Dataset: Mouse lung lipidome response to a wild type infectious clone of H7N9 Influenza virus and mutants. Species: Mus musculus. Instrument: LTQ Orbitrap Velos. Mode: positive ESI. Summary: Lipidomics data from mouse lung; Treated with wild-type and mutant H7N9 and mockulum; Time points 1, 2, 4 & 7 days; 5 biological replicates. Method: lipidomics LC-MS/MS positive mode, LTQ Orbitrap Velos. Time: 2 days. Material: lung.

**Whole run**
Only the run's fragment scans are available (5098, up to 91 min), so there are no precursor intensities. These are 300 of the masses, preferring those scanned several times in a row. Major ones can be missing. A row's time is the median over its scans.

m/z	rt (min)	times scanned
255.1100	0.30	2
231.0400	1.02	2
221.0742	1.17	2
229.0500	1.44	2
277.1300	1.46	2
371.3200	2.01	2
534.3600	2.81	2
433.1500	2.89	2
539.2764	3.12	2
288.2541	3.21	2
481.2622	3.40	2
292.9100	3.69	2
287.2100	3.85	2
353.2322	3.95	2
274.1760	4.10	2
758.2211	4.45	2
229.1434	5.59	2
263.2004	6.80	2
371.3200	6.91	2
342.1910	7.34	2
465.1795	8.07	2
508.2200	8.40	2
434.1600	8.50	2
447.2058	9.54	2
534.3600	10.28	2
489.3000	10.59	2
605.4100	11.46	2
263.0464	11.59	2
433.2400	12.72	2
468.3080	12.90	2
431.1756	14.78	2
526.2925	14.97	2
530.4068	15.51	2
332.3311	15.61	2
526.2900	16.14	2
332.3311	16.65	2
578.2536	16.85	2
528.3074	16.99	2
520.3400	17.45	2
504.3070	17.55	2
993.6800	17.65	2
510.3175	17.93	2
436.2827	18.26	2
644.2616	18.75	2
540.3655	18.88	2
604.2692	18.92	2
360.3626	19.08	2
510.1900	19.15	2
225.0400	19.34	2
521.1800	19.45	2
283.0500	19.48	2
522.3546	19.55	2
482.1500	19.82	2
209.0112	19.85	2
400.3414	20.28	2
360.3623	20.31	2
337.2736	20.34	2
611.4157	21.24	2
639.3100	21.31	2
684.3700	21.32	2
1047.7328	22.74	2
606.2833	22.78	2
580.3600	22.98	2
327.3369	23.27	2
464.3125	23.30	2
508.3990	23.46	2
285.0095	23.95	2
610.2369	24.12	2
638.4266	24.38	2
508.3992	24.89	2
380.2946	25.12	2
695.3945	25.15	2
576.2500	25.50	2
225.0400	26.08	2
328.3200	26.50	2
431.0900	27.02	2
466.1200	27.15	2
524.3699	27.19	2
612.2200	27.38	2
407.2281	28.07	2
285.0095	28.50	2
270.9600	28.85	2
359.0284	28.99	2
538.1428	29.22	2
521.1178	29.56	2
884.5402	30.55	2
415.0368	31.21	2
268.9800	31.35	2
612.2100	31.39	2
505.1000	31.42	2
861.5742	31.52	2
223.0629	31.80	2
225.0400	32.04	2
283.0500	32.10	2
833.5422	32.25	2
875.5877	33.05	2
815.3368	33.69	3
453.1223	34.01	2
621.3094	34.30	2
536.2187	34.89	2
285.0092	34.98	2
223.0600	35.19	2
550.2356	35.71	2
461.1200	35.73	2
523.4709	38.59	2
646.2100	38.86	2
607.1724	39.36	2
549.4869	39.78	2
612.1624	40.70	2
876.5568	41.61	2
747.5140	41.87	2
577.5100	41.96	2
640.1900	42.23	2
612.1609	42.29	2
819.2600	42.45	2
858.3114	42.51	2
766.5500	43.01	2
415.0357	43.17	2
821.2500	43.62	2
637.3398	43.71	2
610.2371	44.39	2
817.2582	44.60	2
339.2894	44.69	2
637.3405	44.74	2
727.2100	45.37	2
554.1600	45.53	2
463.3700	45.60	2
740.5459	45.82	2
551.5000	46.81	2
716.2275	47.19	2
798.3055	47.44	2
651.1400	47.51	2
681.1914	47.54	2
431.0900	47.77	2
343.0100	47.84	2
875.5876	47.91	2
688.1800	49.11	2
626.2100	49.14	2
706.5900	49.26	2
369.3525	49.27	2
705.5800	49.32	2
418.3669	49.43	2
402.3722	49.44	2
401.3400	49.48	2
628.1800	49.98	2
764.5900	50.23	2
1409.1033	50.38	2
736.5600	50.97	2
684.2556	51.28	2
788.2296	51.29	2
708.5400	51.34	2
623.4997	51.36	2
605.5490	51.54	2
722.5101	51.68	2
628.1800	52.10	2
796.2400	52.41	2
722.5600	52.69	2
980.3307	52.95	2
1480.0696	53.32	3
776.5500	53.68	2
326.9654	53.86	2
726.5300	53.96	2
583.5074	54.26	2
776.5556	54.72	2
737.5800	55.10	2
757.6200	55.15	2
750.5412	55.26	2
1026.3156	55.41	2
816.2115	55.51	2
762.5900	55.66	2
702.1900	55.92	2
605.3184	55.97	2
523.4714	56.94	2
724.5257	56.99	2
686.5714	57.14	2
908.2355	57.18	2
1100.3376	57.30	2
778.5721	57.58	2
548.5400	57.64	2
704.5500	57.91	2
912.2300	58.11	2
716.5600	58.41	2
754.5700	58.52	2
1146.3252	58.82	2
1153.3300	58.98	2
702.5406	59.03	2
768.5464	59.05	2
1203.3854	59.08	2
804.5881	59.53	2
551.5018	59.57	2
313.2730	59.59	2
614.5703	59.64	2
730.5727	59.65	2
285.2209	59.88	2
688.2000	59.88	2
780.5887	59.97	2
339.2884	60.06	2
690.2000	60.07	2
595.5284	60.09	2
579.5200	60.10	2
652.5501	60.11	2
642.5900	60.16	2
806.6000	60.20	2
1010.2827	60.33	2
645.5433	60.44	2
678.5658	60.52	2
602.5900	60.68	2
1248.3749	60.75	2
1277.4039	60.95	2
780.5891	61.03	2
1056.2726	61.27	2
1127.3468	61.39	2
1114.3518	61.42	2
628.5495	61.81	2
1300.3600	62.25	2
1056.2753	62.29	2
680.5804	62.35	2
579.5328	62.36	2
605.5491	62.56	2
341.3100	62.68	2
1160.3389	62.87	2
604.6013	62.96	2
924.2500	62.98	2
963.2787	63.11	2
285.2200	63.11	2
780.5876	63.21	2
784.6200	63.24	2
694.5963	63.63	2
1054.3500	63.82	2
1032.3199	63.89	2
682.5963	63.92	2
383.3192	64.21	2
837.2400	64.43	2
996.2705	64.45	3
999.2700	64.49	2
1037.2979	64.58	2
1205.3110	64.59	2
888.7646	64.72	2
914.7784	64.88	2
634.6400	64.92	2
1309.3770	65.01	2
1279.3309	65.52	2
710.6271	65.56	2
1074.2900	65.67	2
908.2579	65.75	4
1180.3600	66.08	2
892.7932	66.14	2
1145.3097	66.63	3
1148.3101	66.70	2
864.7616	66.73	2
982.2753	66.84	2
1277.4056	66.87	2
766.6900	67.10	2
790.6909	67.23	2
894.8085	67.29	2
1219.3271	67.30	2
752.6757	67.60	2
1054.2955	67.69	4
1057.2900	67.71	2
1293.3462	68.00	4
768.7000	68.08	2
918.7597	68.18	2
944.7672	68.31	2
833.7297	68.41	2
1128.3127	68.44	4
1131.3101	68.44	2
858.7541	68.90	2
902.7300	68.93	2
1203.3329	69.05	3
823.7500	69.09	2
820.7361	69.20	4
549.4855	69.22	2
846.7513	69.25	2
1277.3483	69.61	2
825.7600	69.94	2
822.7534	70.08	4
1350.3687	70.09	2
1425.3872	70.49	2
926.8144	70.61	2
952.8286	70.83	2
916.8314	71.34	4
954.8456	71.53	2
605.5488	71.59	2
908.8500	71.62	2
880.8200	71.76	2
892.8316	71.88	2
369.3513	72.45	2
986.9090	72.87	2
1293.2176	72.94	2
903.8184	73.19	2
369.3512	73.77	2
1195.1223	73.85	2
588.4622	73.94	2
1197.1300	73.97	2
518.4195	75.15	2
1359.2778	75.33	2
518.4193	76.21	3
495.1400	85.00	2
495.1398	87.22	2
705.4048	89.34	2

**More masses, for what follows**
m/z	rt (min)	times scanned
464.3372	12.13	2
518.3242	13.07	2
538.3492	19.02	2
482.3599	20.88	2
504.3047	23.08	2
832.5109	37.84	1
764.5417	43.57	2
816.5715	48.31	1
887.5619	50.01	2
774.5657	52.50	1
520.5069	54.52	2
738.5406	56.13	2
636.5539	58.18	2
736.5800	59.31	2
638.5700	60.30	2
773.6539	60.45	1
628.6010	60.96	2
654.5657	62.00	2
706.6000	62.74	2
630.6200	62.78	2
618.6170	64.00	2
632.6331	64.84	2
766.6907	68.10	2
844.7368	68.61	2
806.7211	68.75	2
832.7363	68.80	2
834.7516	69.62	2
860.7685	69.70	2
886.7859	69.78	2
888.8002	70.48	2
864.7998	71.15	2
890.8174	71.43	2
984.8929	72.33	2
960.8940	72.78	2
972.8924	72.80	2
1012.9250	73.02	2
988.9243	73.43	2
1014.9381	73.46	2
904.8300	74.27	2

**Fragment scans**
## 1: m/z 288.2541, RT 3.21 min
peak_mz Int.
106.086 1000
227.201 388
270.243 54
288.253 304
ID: [M+H]+ of C16H33NO3; probably Lauryl diethanolamide, CCCCCCCCCCCC(=O)N(CCO)CCO or a near isomer. Confidence 0.83. Class: Fatty Acyls.
Peak assignments: 106.086 C4H12NO2+ | 227.201 C14H27O2+ loss of C2H7NO | 270.243 C16H32NO2+ loss of H2O | 288.253 C16H34NO3+ (precursor)
Candidates for C16H33NO3 [M+H]+, with the chance of each: Lauryl diethanolamide, CCCCCCCCCCCC(=O)N(CCO)CCO: 0.43 | other: 0.57

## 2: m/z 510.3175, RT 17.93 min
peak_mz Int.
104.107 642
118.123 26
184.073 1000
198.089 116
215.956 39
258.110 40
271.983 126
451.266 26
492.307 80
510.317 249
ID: Tentatively the lipid LPC 16:1;O (C24H48NO8P, [M+H]+). Confidence 0.92.
Peak assignments: 104.107 C5H14NO+ | 184.073 C5H15NO4P+ | 198.089 C6H17NO4P+ | 258.110 C8H21NO6P+ | 492.307 C24H47NO7P+ loss of H2O | 510.317 C24H49NO8P+ (precursor)

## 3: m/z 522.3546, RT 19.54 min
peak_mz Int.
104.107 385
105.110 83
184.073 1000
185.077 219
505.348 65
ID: LPC 18:1, C26H52NO7P, [M+H]+; lysophosphatidylcholine by its class-specific fragments. The chain is known only by its carbons and double bonds.
Peak assignments: 104.107 C5H14NO+ | 184.073 C5H15NO4P+

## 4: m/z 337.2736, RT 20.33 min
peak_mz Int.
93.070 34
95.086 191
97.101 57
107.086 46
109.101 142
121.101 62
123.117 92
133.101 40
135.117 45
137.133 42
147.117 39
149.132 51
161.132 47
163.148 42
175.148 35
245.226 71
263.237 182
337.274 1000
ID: Likely the lipid MG 18:2 (C21H38O4, [M+H-H2O]+). Confidence 0.72.
Peak assignments: 93.070 C7H9+ | 95.086 C7H11+ | 97.101 C7H13+ | 107.086 C8H11+ | 109.101 C8H13+ | 121.101 C9H13+ | 123.117 C9H15+ | 133.101 C10H13+ | 135.117 C10H15+ | 137.133 C10H17+ | 147.117 C11H15+ | 149.132 C11H17+ | 161.132 C12H17+ | 163.148 C12H19+ | 175.148 C13H19+ | 245.226 C18H29+ loss of C3H8O3 | 263.237 C18H31O+ loss of C3H6O2 | 337.274 C21H37O3+ (precursor)

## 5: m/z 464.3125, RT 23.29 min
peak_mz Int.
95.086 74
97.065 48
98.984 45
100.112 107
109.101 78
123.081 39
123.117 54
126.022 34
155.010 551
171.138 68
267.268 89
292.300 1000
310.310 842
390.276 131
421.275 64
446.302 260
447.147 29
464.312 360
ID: [M+H]+ of C23H46NO6P. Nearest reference: LPE O-18:2; the fit is partial. Compound class: ether lysophosphatidylethanolamine.
Peak assignments: 95.086 C7H11+ | 98.984 H4O4P+ | 109.101 C8H13+ | 123.117 C9H15+ | 155.010 C3H8O5P+ | 292.300 C20H38N+ | 310.310 C20H40NO+ | 390.276 C20H41NO4P+ loss of C3H6O2 | 446.302 C23H45NO5P+ loss of H2O | 464.312 C23H47NO6P+ (precursor)

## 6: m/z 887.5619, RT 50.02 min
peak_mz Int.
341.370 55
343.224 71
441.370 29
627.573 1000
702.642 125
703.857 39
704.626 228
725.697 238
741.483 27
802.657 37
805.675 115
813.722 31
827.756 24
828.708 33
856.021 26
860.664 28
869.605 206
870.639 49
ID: Likely the lipid PI 38:4 (C47H83O13P, [M+H]+). This scan alone may not settle the call. Confidence 0.71.
Peak assignments: 343.224 C15H36O6P+ | 627.573 C42H75O3+

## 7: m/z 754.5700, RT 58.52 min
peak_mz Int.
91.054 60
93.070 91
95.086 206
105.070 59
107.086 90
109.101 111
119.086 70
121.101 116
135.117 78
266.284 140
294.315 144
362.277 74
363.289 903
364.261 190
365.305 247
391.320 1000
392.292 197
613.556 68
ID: [M+H]+ of PE O-38:4, C43H80NO7P. Confidence 0.97.
Peak assignments: 91.054 C7H7+ | 93.070 C7H9+ | 95.086 C7H11+ | 105.070 C8H9+ | 107.086 C8H11+ | 109.101 C8H13+ | 119.086 C9H11+ | 121.101 C9H13+ | 135.117 C10H15+ | 266.284 C18H36N+ | 294.315 C20H40N+ | 363.289 C23H39O3+ | 364.261 C18H39NO4P+ | 365.305 C23H41O3+ | 391.320 C25H43O3+ | 392.292 C20H43NO4P+ | 613.556 C41H73O3+

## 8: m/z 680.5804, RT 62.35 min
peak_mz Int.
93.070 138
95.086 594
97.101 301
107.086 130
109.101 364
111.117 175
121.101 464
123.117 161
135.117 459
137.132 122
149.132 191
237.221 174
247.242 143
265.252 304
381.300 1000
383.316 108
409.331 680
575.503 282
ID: Lipid: TG 38:2 (C41H74O6, [M+NH4]+).
Peak assignments: 93.070 C7H9+ | 95.086 C7H11+ | 97.101 C7H13+ | 107.086 C8H11+ | 109.101 C8H13+ | 111.117 C8H15+ | 121.101 C9H13+ | 123.117 C9H15+ | 135.117 C10H15+ | 137.132 C10H17+ | 149.132 C11H17+ | 237.221 C16H29O+ | 247.242 C18H31+ | 265.252 C18H33O+ | 381.300 C23H41O4+ | 383.316 C23H43O4+ | 409.331 C25H45O4+ | 575.503 C37H67O4+

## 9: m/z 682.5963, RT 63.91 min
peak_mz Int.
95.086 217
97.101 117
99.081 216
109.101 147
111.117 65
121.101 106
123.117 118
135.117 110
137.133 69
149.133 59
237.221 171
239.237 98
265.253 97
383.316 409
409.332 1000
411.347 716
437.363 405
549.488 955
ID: triacylglycerol; TG 38:1; C41H76O6; [M+NH4]+.
Peak assignments: 95.086 C7H11+ | 97.101 C7H13+ | 99.081 C6H11O+ | 109.101 C8H13+ | 111.117 C8H15+ | 121.101 C9H13+ | 123.117 C9H15+ | 135.117 C10H15+ | 137.133 C10H17+ | 149.133 C11H17+ | 237.221 C16H29O+ | 239.237 C16H31O+ | 265.253 C18H33O+ | 383.316 C23H43O4+ | 409.332 C25H45O4+ | 411.347 C25H47O4+ | 437.363 C27H49O4+ | 549.488 C35H65O4+

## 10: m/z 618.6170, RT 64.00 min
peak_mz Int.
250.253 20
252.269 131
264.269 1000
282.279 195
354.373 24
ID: Lipid: Cer 18:1;O2/23:0 (C41H81NO3, [M+H-H2O]+).
Peak assignments: 252.269 C17H34N+ | 264.269 C18H34N+ | 282.279 C18H36NO+

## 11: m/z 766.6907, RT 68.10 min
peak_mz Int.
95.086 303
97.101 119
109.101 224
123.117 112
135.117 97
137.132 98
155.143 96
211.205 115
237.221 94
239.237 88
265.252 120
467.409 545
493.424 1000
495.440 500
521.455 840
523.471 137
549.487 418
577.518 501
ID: Lipid: TG 44:1 (C47H88O6, [M+NH4]+). Only the total of carbons and double bonds is known.
Peak assignments: 95.086 C7H11+ | 97.101 C7H13+ | 109.101 C8H13+ | 123.117 C9H15+ | 135.117 C10H15+ | 137.132 C10H17+ | 155.143 C10H19O+ | 211.205 C14H27O+ | 237.221 C16H29O+ | 239.237 C16H31O+ | 265.252 C18H33O+ | 467.409 C29H55O4+ | 493.424 C31H57O4+ | 495.440 C31H59O4+ | 521.455 C33H61O4+ | 523.471 C33H63O4+ | 549.487 C35H65O4+ | 577.518 C37H69O4+

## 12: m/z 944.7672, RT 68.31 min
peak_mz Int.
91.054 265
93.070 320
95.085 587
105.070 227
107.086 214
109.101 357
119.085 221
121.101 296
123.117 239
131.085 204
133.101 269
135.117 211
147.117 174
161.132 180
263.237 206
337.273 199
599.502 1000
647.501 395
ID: [M+NH4]+ of TG 58:10, C61H98O6 (rule-based lipid annotation).
Peak assignments: 91.054 C7H7+ | 93.070 C7H9+ | 95.085 C7H11+ | 105.070 C8H9+ | 107.086 C8H11+ | 109.101 C8H13+ | 119.085 C9H11+ | 121.101 C9H13+ | 123.117 C9H15+ | 131.085 C10H11+ | 133.101 C10H13+ | 135.117 C10H15+ | 147.117 C11H15+ | 161.132 C12H17+ | 263.237 C18H31O+ | 337.273 C21H37O3+ | 599.502 C39H67O4+ | 647.501 C43H67O4+

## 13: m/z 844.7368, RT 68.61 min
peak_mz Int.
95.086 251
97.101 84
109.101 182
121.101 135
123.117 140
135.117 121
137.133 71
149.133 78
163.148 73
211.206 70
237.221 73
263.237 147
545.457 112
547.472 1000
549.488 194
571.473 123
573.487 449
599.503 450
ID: Level 3: TG 50:4 | C53H94O6 | [M+NH4]+.
Peak assignments: 95.086 C7H11+ | 97.101 C7H13+ | 109.101 C8H13+ | 121.101 C9H13+ | 123.117 C9H15+ | 135.117 C10H15+ | 137.133 C10H17+ | 149.133 C11H17+ | 163.148 C12H19+ | 211.206 C14H27O+ | 237.221 C16H29O+ | 263.237 C18H31O+ | 545.457 C35H61O4+ | 547.472 C35H63O4+ | 549.488 C35H65O4+ | 571.473 C37H63O4+ | 573.487 C37H65O4+ | 599.503 C39H67O4+

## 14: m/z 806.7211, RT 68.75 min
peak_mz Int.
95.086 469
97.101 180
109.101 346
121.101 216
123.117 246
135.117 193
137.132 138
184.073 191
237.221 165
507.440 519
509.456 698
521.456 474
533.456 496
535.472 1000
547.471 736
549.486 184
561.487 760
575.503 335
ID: triacylglycerol; TG 47:2; C50H92O6; [M+NH4]+.
Peak assignments: 95.086 C7H11+ | 97.101 C7H13+ | 109.101 C8H13+ | 121.101 C9H13+ | 123.117 C9H15+ | 135.117 C10H15+ | 137.132 C10H17+ | 237.221 C16H29O+ | 507.440 C32H59O4+ | 509.456 C32H61O4+ | 521.456 C33H61O4+ | 533.456 C34H61O4+ | 535.472 C34H63O4+ | 547.471 C35H63O4+ | 549.486 C35H65O4+ | 561.487 C36H65O4+ | 575.503 C37H67O4+

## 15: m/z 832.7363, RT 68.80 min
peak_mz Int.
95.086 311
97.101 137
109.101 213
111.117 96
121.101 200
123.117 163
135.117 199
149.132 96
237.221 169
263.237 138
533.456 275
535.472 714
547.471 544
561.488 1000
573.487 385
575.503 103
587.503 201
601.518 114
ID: triacylglycerol; TG 49:3; C52H94O6; [M+NH4]+. Sum composition; the individual chains are not resolved.
Peak assignments: 95.086 C7H11+ | 97.101 C7H13+ | 109.101 C8H13+ | 111.117 C8H15+ | 121.101 C9H13+ | 123.117 C9H15+ | 135.117 C10H15+ | 149.132 C11H17+ | 237.221 C16H29O+ | 263.237 C18H31O+ | 533.456 C34H61O4+ | 535.472 C34H63O4+ | 547.471 C35H63O4+ | 561.488 C36H65O4+ | 573.487 C37H65O4+ | 575.503 C37H67O4+ | 587.503 C38H67O4+ | 601.518 C39H69O4+

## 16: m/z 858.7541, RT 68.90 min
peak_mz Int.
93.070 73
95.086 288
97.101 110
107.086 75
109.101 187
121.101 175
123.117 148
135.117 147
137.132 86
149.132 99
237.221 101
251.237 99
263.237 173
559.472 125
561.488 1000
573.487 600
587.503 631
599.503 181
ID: Level 3: TG 51:4 | C54H96O6 | [M+NH4]+.
Peak assignments: 93.070 C7H9+ | 95.086 C7H11+ | 97.101 C7H13+ | 107.086 C8H11+ | 109.101 C8H13+ | 121.101 C9H13+ | 123.117 C9H15+ | 135.117 C10H15+ | 137.132 C10H17+ | 149.132 C11H17+ | 237.221 C16H29O+ | 251.237 C17H31O+ | 263.237 C18H31O+ | 559.472 C36H63O4+ | 561.488 C36H65O4+ | 573.487 C37H65O4+ | 587.503 C38H67O4+ | 599.503 C39H67O4+

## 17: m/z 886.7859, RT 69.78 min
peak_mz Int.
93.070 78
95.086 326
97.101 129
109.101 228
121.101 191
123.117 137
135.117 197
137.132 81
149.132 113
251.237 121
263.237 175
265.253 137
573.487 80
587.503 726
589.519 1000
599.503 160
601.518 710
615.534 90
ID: Lipid: TG 53:4 (C56H100O6, [M+NH4]+).
Peak assignments: 93.070 C7H9+ | 95.086 C7H11+ | 97.101 C7H13+ | 109.101 C8H13+ | 121.101 C9H13+ | 123.117 C9H15+ | 135.117 C10H15+ | 137.132 C10H17+ | 149.132 C11H17+ | 251.237 C17H31O+ | 263.237 C18H31O+ | 265.253 C18H33O+ | 573.487 C37H65O4+ | 587.503 C38H67O4+ | 589.519 C38H69O4+ | 599.503 C39H67O4+ | 601.518 C39H69O4+ | 615.534 C40H71O4+

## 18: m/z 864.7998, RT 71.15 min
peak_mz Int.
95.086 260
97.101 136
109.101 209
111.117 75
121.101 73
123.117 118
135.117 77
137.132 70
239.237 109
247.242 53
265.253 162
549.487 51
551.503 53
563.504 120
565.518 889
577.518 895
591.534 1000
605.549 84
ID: Level 3: TG 51:1 | C54H102O6 | [M+NH4]+.
Peak assignments: 95.086 C7H11+ | 97.101 C7H13+ | 109.101 C8H13+ | 111.117 C8H15+ | 121.101 C9H13+ | 123.117 C9H15+ | 135.117 C10H15+ | 137.132 C10H17+ | 239.237 C16H31O+ | 247.242 C18H31+ | 265.253 C18H33O+ | 549.487 C35H65O4+ | 551.503 C35H67O4+ | 563.504 C36H67O4+ | 565.518 C36H69O4+ | 577.518 C37H69O4+ | 591.534 C38H71O4+ | 605.549 C39H73O4+

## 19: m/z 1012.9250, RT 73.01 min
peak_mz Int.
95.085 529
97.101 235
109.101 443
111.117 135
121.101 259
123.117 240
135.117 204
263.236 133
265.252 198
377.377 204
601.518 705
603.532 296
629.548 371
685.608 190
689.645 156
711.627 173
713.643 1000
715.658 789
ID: Lipid: TG 62:4 (C65H118O6, [M+NH4]+).
Peak assignments: 95.085 C7H11+ | 97.101 C7H13+ | 109.101 C8H13+ | 111.117 C8H15+ | 121.101 C9H13+ | 123.117 C9H15+ | 135.117 C10H15+ | 263.236 C18H31O+ | 265.252 C18H33O+ | 377.377 C26H49O+ | 601.518 C39H69O4+ | 603.532 C39H71O4+ | 629.548 C41H73O4+ | 689.645 C45H85O4+ | 711.627 C47H83O4+ | 713.643 C47H85O4+ | 715.658 C47H87O4+

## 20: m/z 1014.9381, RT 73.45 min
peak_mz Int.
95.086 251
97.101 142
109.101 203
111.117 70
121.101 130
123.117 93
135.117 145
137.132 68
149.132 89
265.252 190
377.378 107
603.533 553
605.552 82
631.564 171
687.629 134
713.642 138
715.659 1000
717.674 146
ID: [M+NH4]+ of TG 62:3, C65H120O6 (rule-based lipid annotation).
Peak assignments: 95.086 C7H11+ | 97.101 C7H13+ | 109.101 C8H13+ | 111.117 C8H15+ | 121.101 C9H13+ | 123.117 C9H15+ | 135.117 C10H15+ | 137.132 C10H17+ | 149.132 C11H17+ | 265.252 C18H33O+ | 377.378 C26H49O+ | 603.533 C39H71O4+ | 605.552 C39H73O4+ | 631.564 C41H75O4+ | 687.629 C45H83O4+ | 713.642 C47H85O4+ | 715.659 C47H87O4+ | 717.674 C47H89O4+

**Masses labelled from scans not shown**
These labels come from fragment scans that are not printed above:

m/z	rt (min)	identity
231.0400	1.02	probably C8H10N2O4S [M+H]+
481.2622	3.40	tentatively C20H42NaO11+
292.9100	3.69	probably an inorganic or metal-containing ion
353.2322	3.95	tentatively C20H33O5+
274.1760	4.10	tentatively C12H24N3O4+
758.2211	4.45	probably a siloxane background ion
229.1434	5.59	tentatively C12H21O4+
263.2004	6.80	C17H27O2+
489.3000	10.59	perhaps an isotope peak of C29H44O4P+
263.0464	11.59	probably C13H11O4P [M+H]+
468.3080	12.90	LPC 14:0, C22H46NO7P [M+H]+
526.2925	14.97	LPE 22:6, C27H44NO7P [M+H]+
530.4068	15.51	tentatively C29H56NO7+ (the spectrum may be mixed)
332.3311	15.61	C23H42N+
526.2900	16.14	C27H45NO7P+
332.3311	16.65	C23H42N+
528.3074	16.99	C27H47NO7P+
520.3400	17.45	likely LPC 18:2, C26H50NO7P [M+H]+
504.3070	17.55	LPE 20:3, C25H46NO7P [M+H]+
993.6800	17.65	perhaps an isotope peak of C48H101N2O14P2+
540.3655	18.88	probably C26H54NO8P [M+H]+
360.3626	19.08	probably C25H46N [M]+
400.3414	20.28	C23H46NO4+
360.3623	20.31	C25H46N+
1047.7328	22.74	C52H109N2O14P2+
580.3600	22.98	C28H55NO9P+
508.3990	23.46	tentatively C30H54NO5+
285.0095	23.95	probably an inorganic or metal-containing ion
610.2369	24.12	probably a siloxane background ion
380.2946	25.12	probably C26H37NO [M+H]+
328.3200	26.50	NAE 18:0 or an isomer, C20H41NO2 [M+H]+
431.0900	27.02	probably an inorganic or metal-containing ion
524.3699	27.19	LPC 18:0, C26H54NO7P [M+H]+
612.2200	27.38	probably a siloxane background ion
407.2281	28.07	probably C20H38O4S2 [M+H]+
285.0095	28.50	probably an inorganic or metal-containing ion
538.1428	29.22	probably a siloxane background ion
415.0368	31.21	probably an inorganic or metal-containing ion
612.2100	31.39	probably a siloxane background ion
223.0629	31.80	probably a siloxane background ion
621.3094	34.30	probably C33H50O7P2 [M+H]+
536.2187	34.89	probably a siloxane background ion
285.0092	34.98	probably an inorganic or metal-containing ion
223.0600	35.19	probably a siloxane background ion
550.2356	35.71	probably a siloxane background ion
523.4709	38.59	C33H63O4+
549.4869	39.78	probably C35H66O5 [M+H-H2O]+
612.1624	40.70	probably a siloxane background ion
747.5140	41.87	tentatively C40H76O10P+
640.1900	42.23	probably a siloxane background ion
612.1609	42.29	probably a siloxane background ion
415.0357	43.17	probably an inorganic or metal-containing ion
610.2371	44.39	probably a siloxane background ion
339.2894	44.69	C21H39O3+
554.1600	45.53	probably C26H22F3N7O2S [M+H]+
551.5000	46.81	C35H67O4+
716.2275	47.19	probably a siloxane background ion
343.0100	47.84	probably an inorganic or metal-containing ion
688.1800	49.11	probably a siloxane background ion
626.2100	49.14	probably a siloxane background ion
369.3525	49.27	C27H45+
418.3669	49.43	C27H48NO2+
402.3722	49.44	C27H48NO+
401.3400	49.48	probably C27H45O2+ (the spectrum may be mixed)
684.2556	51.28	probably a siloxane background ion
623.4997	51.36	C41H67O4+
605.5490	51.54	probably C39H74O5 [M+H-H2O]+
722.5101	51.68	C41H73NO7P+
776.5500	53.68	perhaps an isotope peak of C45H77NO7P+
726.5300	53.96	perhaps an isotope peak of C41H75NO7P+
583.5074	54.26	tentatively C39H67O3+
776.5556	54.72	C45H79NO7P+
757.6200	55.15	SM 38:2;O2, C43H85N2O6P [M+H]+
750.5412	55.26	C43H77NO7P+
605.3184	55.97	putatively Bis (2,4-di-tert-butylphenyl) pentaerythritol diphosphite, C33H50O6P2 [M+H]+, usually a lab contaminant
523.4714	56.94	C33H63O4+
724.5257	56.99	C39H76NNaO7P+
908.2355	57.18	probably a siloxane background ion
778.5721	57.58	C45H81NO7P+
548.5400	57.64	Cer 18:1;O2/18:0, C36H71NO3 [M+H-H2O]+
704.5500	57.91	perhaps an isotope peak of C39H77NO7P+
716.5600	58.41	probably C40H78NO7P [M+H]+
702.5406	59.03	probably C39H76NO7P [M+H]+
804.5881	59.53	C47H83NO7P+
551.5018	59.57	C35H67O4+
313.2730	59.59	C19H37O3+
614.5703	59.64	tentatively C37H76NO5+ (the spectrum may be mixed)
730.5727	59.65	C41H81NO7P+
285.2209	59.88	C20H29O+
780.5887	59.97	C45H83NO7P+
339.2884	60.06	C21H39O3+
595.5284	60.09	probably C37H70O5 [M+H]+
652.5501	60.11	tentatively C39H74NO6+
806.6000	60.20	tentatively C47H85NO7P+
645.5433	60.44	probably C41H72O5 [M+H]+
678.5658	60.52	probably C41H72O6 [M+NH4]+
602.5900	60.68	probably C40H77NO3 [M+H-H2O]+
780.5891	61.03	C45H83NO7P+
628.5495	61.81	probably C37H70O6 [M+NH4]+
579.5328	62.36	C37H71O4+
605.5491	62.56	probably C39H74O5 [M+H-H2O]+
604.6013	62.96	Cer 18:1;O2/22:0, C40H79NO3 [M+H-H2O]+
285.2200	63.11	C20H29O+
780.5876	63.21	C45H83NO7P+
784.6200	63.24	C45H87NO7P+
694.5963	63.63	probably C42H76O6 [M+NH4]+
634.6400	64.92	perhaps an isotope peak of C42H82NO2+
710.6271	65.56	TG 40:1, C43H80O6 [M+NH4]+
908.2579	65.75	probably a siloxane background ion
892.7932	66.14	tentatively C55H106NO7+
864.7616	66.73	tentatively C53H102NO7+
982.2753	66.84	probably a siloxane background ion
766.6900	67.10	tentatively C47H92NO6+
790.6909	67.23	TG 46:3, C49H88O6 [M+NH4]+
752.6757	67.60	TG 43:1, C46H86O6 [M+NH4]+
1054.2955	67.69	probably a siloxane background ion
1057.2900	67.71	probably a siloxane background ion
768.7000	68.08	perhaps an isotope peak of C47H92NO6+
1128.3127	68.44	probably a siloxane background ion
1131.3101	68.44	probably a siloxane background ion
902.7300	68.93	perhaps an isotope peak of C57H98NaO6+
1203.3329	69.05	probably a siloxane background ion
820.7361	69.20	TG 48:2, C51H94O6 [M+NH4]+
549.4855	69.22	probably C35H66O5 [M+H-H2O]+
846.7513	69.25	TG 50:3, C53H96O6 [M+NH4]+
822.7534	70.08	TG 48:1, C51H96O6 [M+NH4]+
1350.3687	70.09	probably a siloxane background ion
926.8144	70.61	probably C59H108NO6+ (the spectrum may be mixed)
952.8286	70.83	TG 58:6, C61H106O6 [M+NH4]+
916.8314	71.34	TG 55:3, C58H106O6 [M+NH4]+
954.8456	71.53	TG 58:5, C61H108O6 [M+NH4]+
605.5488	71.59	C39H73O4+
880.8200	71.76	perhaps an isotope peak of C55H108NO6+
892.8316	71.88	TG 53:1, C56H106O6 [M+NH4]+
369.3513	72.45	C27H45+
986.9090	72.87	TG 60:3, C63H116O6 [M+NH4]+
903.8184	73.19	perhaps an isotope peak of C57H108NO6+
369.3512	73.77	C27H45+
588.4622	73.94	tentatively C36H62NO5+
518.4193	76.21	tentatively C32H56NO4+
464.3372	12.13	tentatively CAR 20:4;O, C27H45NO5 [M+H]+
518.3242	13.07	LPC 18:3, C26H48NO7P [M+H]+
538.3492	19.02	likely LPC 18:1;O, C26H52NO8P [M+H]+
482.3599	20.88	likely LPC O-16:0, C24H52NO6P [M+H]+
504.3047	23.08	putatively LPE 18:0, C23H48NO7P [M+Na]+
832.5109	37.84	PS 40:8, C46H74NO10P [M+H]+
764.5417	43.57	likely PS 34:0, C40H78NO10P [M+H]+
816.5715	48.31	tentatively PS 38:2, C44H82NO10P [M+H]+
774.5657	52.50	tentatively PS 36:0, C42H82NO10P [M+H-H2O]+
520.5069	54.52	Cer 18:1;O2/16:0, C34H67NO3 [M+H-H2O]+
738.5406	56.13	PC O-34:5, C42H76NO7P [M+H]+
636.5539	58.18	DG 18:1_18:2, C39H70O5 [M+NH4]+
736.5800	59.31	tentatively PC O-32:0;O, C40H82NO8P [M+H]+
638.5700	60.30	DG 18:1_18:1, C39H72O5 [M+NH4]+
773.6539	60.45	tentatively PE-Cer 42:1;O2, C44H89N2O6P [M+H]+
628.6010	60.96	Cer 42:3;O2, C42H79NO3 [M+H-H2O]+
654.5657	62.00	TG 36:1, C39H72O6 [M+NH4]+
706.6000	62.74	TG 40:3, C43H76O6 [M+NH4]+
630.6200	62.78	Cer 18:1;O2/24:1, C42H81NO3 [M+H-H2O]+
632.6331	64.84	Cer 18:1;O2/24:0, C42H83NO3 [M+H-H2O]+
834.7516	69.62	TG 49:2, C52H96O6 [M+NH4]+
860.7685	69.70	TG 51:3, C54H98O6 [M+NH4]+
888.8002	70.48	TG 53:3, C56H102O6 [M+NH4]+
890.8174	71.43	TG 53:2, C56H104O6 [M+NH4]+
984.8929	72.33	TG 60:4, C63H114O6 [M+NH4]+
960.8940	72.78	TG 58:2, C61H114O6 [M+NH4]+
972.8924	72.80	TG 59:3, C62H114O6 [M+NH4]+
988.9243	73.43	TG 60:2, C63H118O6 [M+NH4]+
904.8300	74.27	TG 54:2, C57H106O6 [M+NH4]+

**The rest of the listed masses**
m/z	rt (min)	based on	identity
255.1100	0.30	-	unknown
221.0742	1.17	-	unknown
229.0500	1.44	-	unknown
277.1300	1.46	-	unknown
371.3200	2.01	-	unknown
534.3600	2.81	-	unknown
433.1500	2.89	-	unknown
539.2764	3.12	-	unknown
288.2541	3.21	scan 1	likely Lauryl diethanolamide or an isomer, C16H33NO3 [M+H]+, usually a lab contaminant
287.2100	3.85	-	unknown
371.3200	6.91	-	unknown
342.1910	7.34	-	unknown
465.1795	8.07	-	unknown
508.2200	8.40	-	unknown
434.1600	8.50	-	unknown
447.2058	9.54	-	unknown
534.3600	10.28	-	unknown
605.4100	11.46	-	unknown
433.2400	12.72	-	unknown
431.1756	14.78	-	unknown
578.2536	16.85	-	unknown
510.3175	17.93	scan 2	tentatively LPC 16:1;O, C24H48NO8P [M+H]+
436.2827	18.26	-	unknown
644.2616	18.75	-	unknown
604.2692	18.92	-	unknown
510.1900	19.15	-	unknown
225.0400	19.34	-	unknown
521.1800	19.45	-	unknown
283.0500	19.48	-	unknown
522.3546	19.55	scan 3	LPC 18:1, C26H52NO7P [M+H]+
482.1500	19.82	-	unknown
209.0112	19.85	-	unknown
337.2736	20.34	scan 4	likely MG 18:2, C21H38O4 [M+H-H2O]+
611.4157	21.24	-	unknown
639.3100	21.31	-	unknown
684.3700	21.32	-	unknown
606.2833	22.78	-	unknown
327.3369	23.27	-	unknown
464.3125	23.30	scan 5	tentatively LPE O-18:2 or an isomer, C23H46NO6P [M+H]+
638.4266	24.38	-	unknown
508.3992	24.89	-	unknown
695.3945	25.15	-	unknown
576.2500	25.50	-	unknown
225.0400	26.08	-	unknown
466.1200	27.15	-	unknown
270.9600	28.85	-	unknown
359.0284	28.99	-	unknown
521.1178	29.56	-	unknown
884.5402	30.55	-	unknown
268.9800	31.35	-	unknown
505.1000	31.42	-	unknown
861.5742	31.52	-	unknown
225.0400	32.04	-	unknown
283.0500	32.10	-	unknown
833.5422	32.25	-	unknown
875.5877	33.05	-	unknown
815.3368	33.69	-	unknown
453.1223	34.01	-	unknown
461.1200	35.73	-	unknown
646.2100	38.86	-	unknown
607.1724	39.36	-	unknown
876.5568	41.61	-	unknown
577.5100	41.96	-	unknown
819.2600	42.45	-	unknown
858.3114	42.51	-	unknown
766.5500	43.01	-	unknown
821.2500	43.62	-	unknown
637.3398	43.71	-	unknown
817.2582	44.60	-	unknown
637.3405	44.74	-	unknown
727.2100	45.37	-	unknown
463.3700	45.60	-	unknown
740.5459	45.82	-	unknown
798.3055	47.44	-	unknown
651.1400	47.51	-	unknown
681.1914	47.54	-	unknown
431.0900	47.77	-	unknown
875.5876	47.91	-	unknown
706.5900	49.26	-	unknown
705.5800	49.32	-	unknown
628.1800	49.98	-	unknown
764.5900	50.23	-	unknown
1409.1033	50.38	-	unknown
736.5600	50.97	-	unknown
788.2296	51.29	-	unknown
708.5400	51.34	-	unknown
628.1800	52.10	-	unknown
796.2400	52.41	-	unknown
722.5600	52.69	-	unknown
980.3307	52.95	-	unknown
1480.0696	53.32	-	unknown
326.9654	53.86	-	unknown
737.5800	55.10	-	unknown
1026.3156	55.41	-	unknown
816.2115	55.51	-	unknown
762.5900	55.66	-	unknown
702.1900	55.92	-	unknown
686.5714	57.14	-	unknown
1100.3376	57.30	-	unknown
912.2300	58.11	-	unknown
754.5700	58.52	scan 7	PE O-38:4, C43H80NO7P [M+H]+
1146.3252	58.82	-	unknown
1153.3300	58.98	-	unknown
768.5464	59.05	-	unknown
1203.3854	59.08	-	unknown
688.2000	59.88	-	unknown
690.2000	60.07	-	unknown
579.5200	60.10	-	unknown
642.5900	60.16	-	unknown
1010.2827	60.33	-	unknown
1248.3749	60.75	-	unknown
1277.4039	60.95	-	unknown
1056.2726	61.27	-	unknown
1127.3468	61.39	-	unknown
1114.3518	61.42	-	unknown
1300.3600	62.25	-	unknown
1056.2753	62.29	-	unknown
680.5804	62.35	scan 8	TG 38:2, C41H74O6 [M+NH4]+
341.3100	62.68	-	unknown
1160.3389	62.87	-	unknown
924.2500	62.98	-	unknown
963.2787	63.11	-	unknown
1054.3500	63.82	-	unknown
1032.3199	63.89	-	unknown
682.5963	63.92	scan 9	TG 38:1, C41H76O6 [M+NH4]+
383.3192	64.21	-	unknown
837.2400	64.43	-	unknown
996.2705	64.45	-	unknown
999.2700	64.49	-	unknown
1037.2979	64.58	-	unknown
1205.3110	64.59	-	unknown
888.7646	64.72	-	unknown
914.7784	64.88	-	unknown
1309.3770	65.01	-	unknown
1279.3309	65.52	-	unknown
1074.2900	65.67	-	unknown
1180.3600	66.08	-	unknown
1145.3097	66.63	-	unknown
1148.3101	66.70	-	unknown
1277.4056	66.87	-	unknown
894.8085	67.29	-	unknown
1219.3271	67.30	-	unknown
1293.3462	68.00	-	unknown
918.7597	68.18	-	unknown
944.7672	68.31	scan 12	TG 58:10, C61H98O6 [M+NH4]+
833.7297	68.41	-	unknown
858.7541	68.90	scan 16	TG 51:4, C54H96O6 [M+NH4]+
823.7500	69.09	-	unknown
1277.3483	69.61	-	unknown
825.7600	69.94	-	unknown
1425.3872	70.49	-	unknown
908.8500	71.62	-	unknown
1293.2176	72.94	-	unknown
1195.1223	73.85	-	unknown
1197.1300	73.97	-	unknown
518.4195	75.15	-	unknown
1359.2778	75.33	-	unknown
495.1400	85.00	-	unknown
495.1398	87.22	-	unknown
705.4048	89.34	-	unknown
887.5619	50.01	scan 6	likely PI 38:4, C47H83O13P [M+H]+
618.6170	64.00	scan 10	Cer 18:1;O2/23:0, C41H81NO3 [M+H-H2O]+
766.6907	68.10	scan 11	TG 44:1, C47H88O6 [M+NH4]+
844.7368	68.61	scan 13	TG 50:4, C53H94O6 [M+NH4]+
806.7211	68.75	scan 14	TG 47:2, C50H92O6 [M+NH4]+
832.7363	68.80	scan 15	TG 49:3, C52H94O6 [M+NH4]+
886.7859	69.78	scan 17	TG 53:4, C56H100O6 [M+NH4]+
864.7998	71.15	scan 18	TG 51:1, C54H102O6 [M+NH4]+
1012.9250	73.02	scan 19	TG 62:4, C65H118O6 [M+NH4]+
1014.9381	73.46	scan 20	TG 62:3, C65H120O6 [M+NH4]+

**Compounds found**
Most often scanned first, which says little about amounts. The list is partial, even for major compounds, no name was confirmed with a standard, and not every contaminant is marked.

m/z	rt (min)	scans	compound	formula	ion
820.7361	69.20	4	TG 48:2	C51H94O6	[M+NH4]+
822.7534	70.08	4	TG 48:1	C51H96O6	[M+NH4]+
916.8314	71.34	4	TG 55:3	C58H106O6	[M+NH4]+
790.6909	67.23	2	TG 46:3	C49H88O6	[M+NH4]+
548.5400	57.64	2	Cer 18:1;O2/18:0	C36H71NO3	[M+H-H2O]+
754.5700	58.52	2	PE O-38:4	C43H80NO7P	[M+H]+
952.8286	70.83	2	TG 58:6	C61H106O6	[M+NH4]+
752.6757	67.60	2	TG 43:1	C46H86O6	[M+NH4]+
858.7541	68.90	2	TG 51:4	C54H96O6	[M+NH4]+
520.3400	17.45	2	likely LPC 18:2	C26H50NO7P	[M+H]+
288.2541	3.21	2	likely Lauryl diethanolamide or an isomer, usually a lab contaminant	C16H33NO3	[M+H]+
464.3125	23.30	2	tentatively LPE O-18:2 or an isomer	C23H46NO6P	[M+H]+
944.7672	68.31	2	TG 58:10	C61H98O6	[M+NH4]+
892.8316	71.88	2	TG 53:1	C56H106O6	[M+NH4]+
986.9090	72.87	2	TG 60:3	C63H116O6	[M+NH4]+
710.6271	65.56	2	TG 40:1	C43H80O6	[M+NH4]+
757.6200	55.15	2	SM 38:2;O2	C43H85N2O6P	[M+H]+
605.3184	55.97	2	putatively Bis (2,4-di-tert-butylphenyl) pentaerythritol diphosphite, usually a lab contaminant	C33H50O6P2	[M+H]+
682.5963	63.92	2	TG 38:1	C41H76O6	[M+NH4]+
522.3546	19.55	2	LPC 18:1	C26H52NO7P	[M+H]+
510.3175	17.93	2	tentatively LPC 16:1;O	C24H48NO8P	[M+H]+
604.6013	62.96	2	Cer 18:1;O2/22:0	C40H79NO3	[M+H-H2O]+
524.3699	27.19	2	LPC 18:0	C26H54NO7P	[M+H]+
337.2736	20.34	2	likely MG 18:2	C21H38O4	[M+H-H2O]+
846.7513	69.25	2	TG 50:3	C53H96O6	[M+NH4]+
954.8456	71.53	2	TG 58:5	C61H108O6	[M+NH4]+
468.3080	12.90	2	LPC 14:0	C22H46NO7P	[M+H]+
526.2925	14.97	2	LPE 22:6	C27H44NO7P	[M+H]+
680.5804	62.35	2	TG 38:2	C41H74O6	[M+NH4]+
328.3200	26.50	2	NAE 18:0 or an isomer	C20H41NO2	[M+H]+
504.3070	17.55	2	LPE 20:3	C25H46NO7P	[M+H]+
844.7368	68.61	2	TG 50:4	C53H94O6	[M+NH4]+
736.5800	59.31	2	tentatively PC O-32:0;O	C40H82NO8P	[M+H]+
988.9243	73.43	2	TG 60:2	C63H118O6	[M+NH4]+
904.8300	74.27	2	TG 54:2	C57H106O6	[M+NH4]+
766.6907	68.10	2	TG 44:1	C47H88O6	[M+NH4]+
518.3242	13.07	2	LPC 18:3	C26H48NO7P	[M+H]+
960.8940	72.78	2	TG 58:2	C61H114O6	[M+NH4]+
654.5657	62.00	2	TG 36:1	C39H72O6	[M+NH4]+
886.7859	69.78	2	TG 53:4	C56H100O6	[M+NH4]+
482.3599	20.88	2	likely LPC O-16:0	C24H52NO6P	[M+H]+
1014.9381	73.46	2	TG 62:3	C65H120O6	[M+NH4]+
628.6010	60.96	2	Cer 42:3;O2	C42H79NO3	[M+H-H2O]+
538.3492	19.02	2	likely LPC 18:1;O	C26H52NO8P	[M+H]+
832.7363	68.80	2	TG 49:3	C52H94O6	[M+NH4]+
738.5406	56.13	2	PC O-34:5	C42H76NO7P	[M+H]+
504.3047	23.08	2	putatively LPE 18:0	C23H48NO7P	[M+Na]+
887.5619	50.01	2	likely PI 38:4	C47H83O13P	[M+H]+
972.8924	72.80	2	TG 59:3	C62H114O6	[M+NH4]+
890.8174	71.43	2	TG 53:2	C56H104O6	[M+NH4]+
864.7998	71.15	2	TG 51:1	C54H102O6	[M+NH4]+
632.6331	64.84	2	Cer 18:1;O2/24:0	C42H83NO3	[M+H-H2O]+
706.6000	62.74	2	TG 40:3	C43H76O6	[M+NH4]+
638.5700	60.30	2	DG 18:1_18:1	C39H72O5	[M+NH4]+
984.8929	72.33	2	TG 60:4	C63H114O6	[M+NH4]+
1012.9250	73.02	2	TG 62:4	C65H118O6	[M+NH4]+
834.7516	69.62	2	TG 49:2	C52H96O6	[M+NH4]+
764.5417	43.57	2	likely PS 34:0	C40H78NO10P	[M+H]+
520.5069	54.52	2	Cer 18:1;O2/16:0	C34H67NO3	[M+H-H2O]+
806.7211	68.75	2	TG 47:2	C50H92O6	[M+NH4]+
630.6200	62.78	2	Cer 18:1;O2/24:1	C42H81NO3	[M+H-H2O]+
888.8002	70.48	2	TG 53:3	C56H102O6	[M+NH4]+
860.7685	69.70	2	TG 51:3	C54H98O6	[M+NH4]+
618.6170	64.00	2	Cer 18:1;O2/23:0	C41H81NO3	[M+H-H2O]+
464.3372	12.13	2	tentatively CAR 20:4;O	C27H45NO5	[M+H]+
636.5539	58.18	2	DG 18:1_18:2	C39H70O5	[M+NH4]+
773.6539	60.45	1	tentatively PE-Cer 42:1;O2	C44H89N2O6P	[M+H]+
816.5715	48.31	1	tentatively PS 38:2	C44H82NO10P	[M+H]+
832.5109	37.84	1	PS 40:8	C46H74NO10P	[M+H]+
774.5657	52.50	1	tentatively PS 36:0	C42H82NO10P	[M+H-H2O]+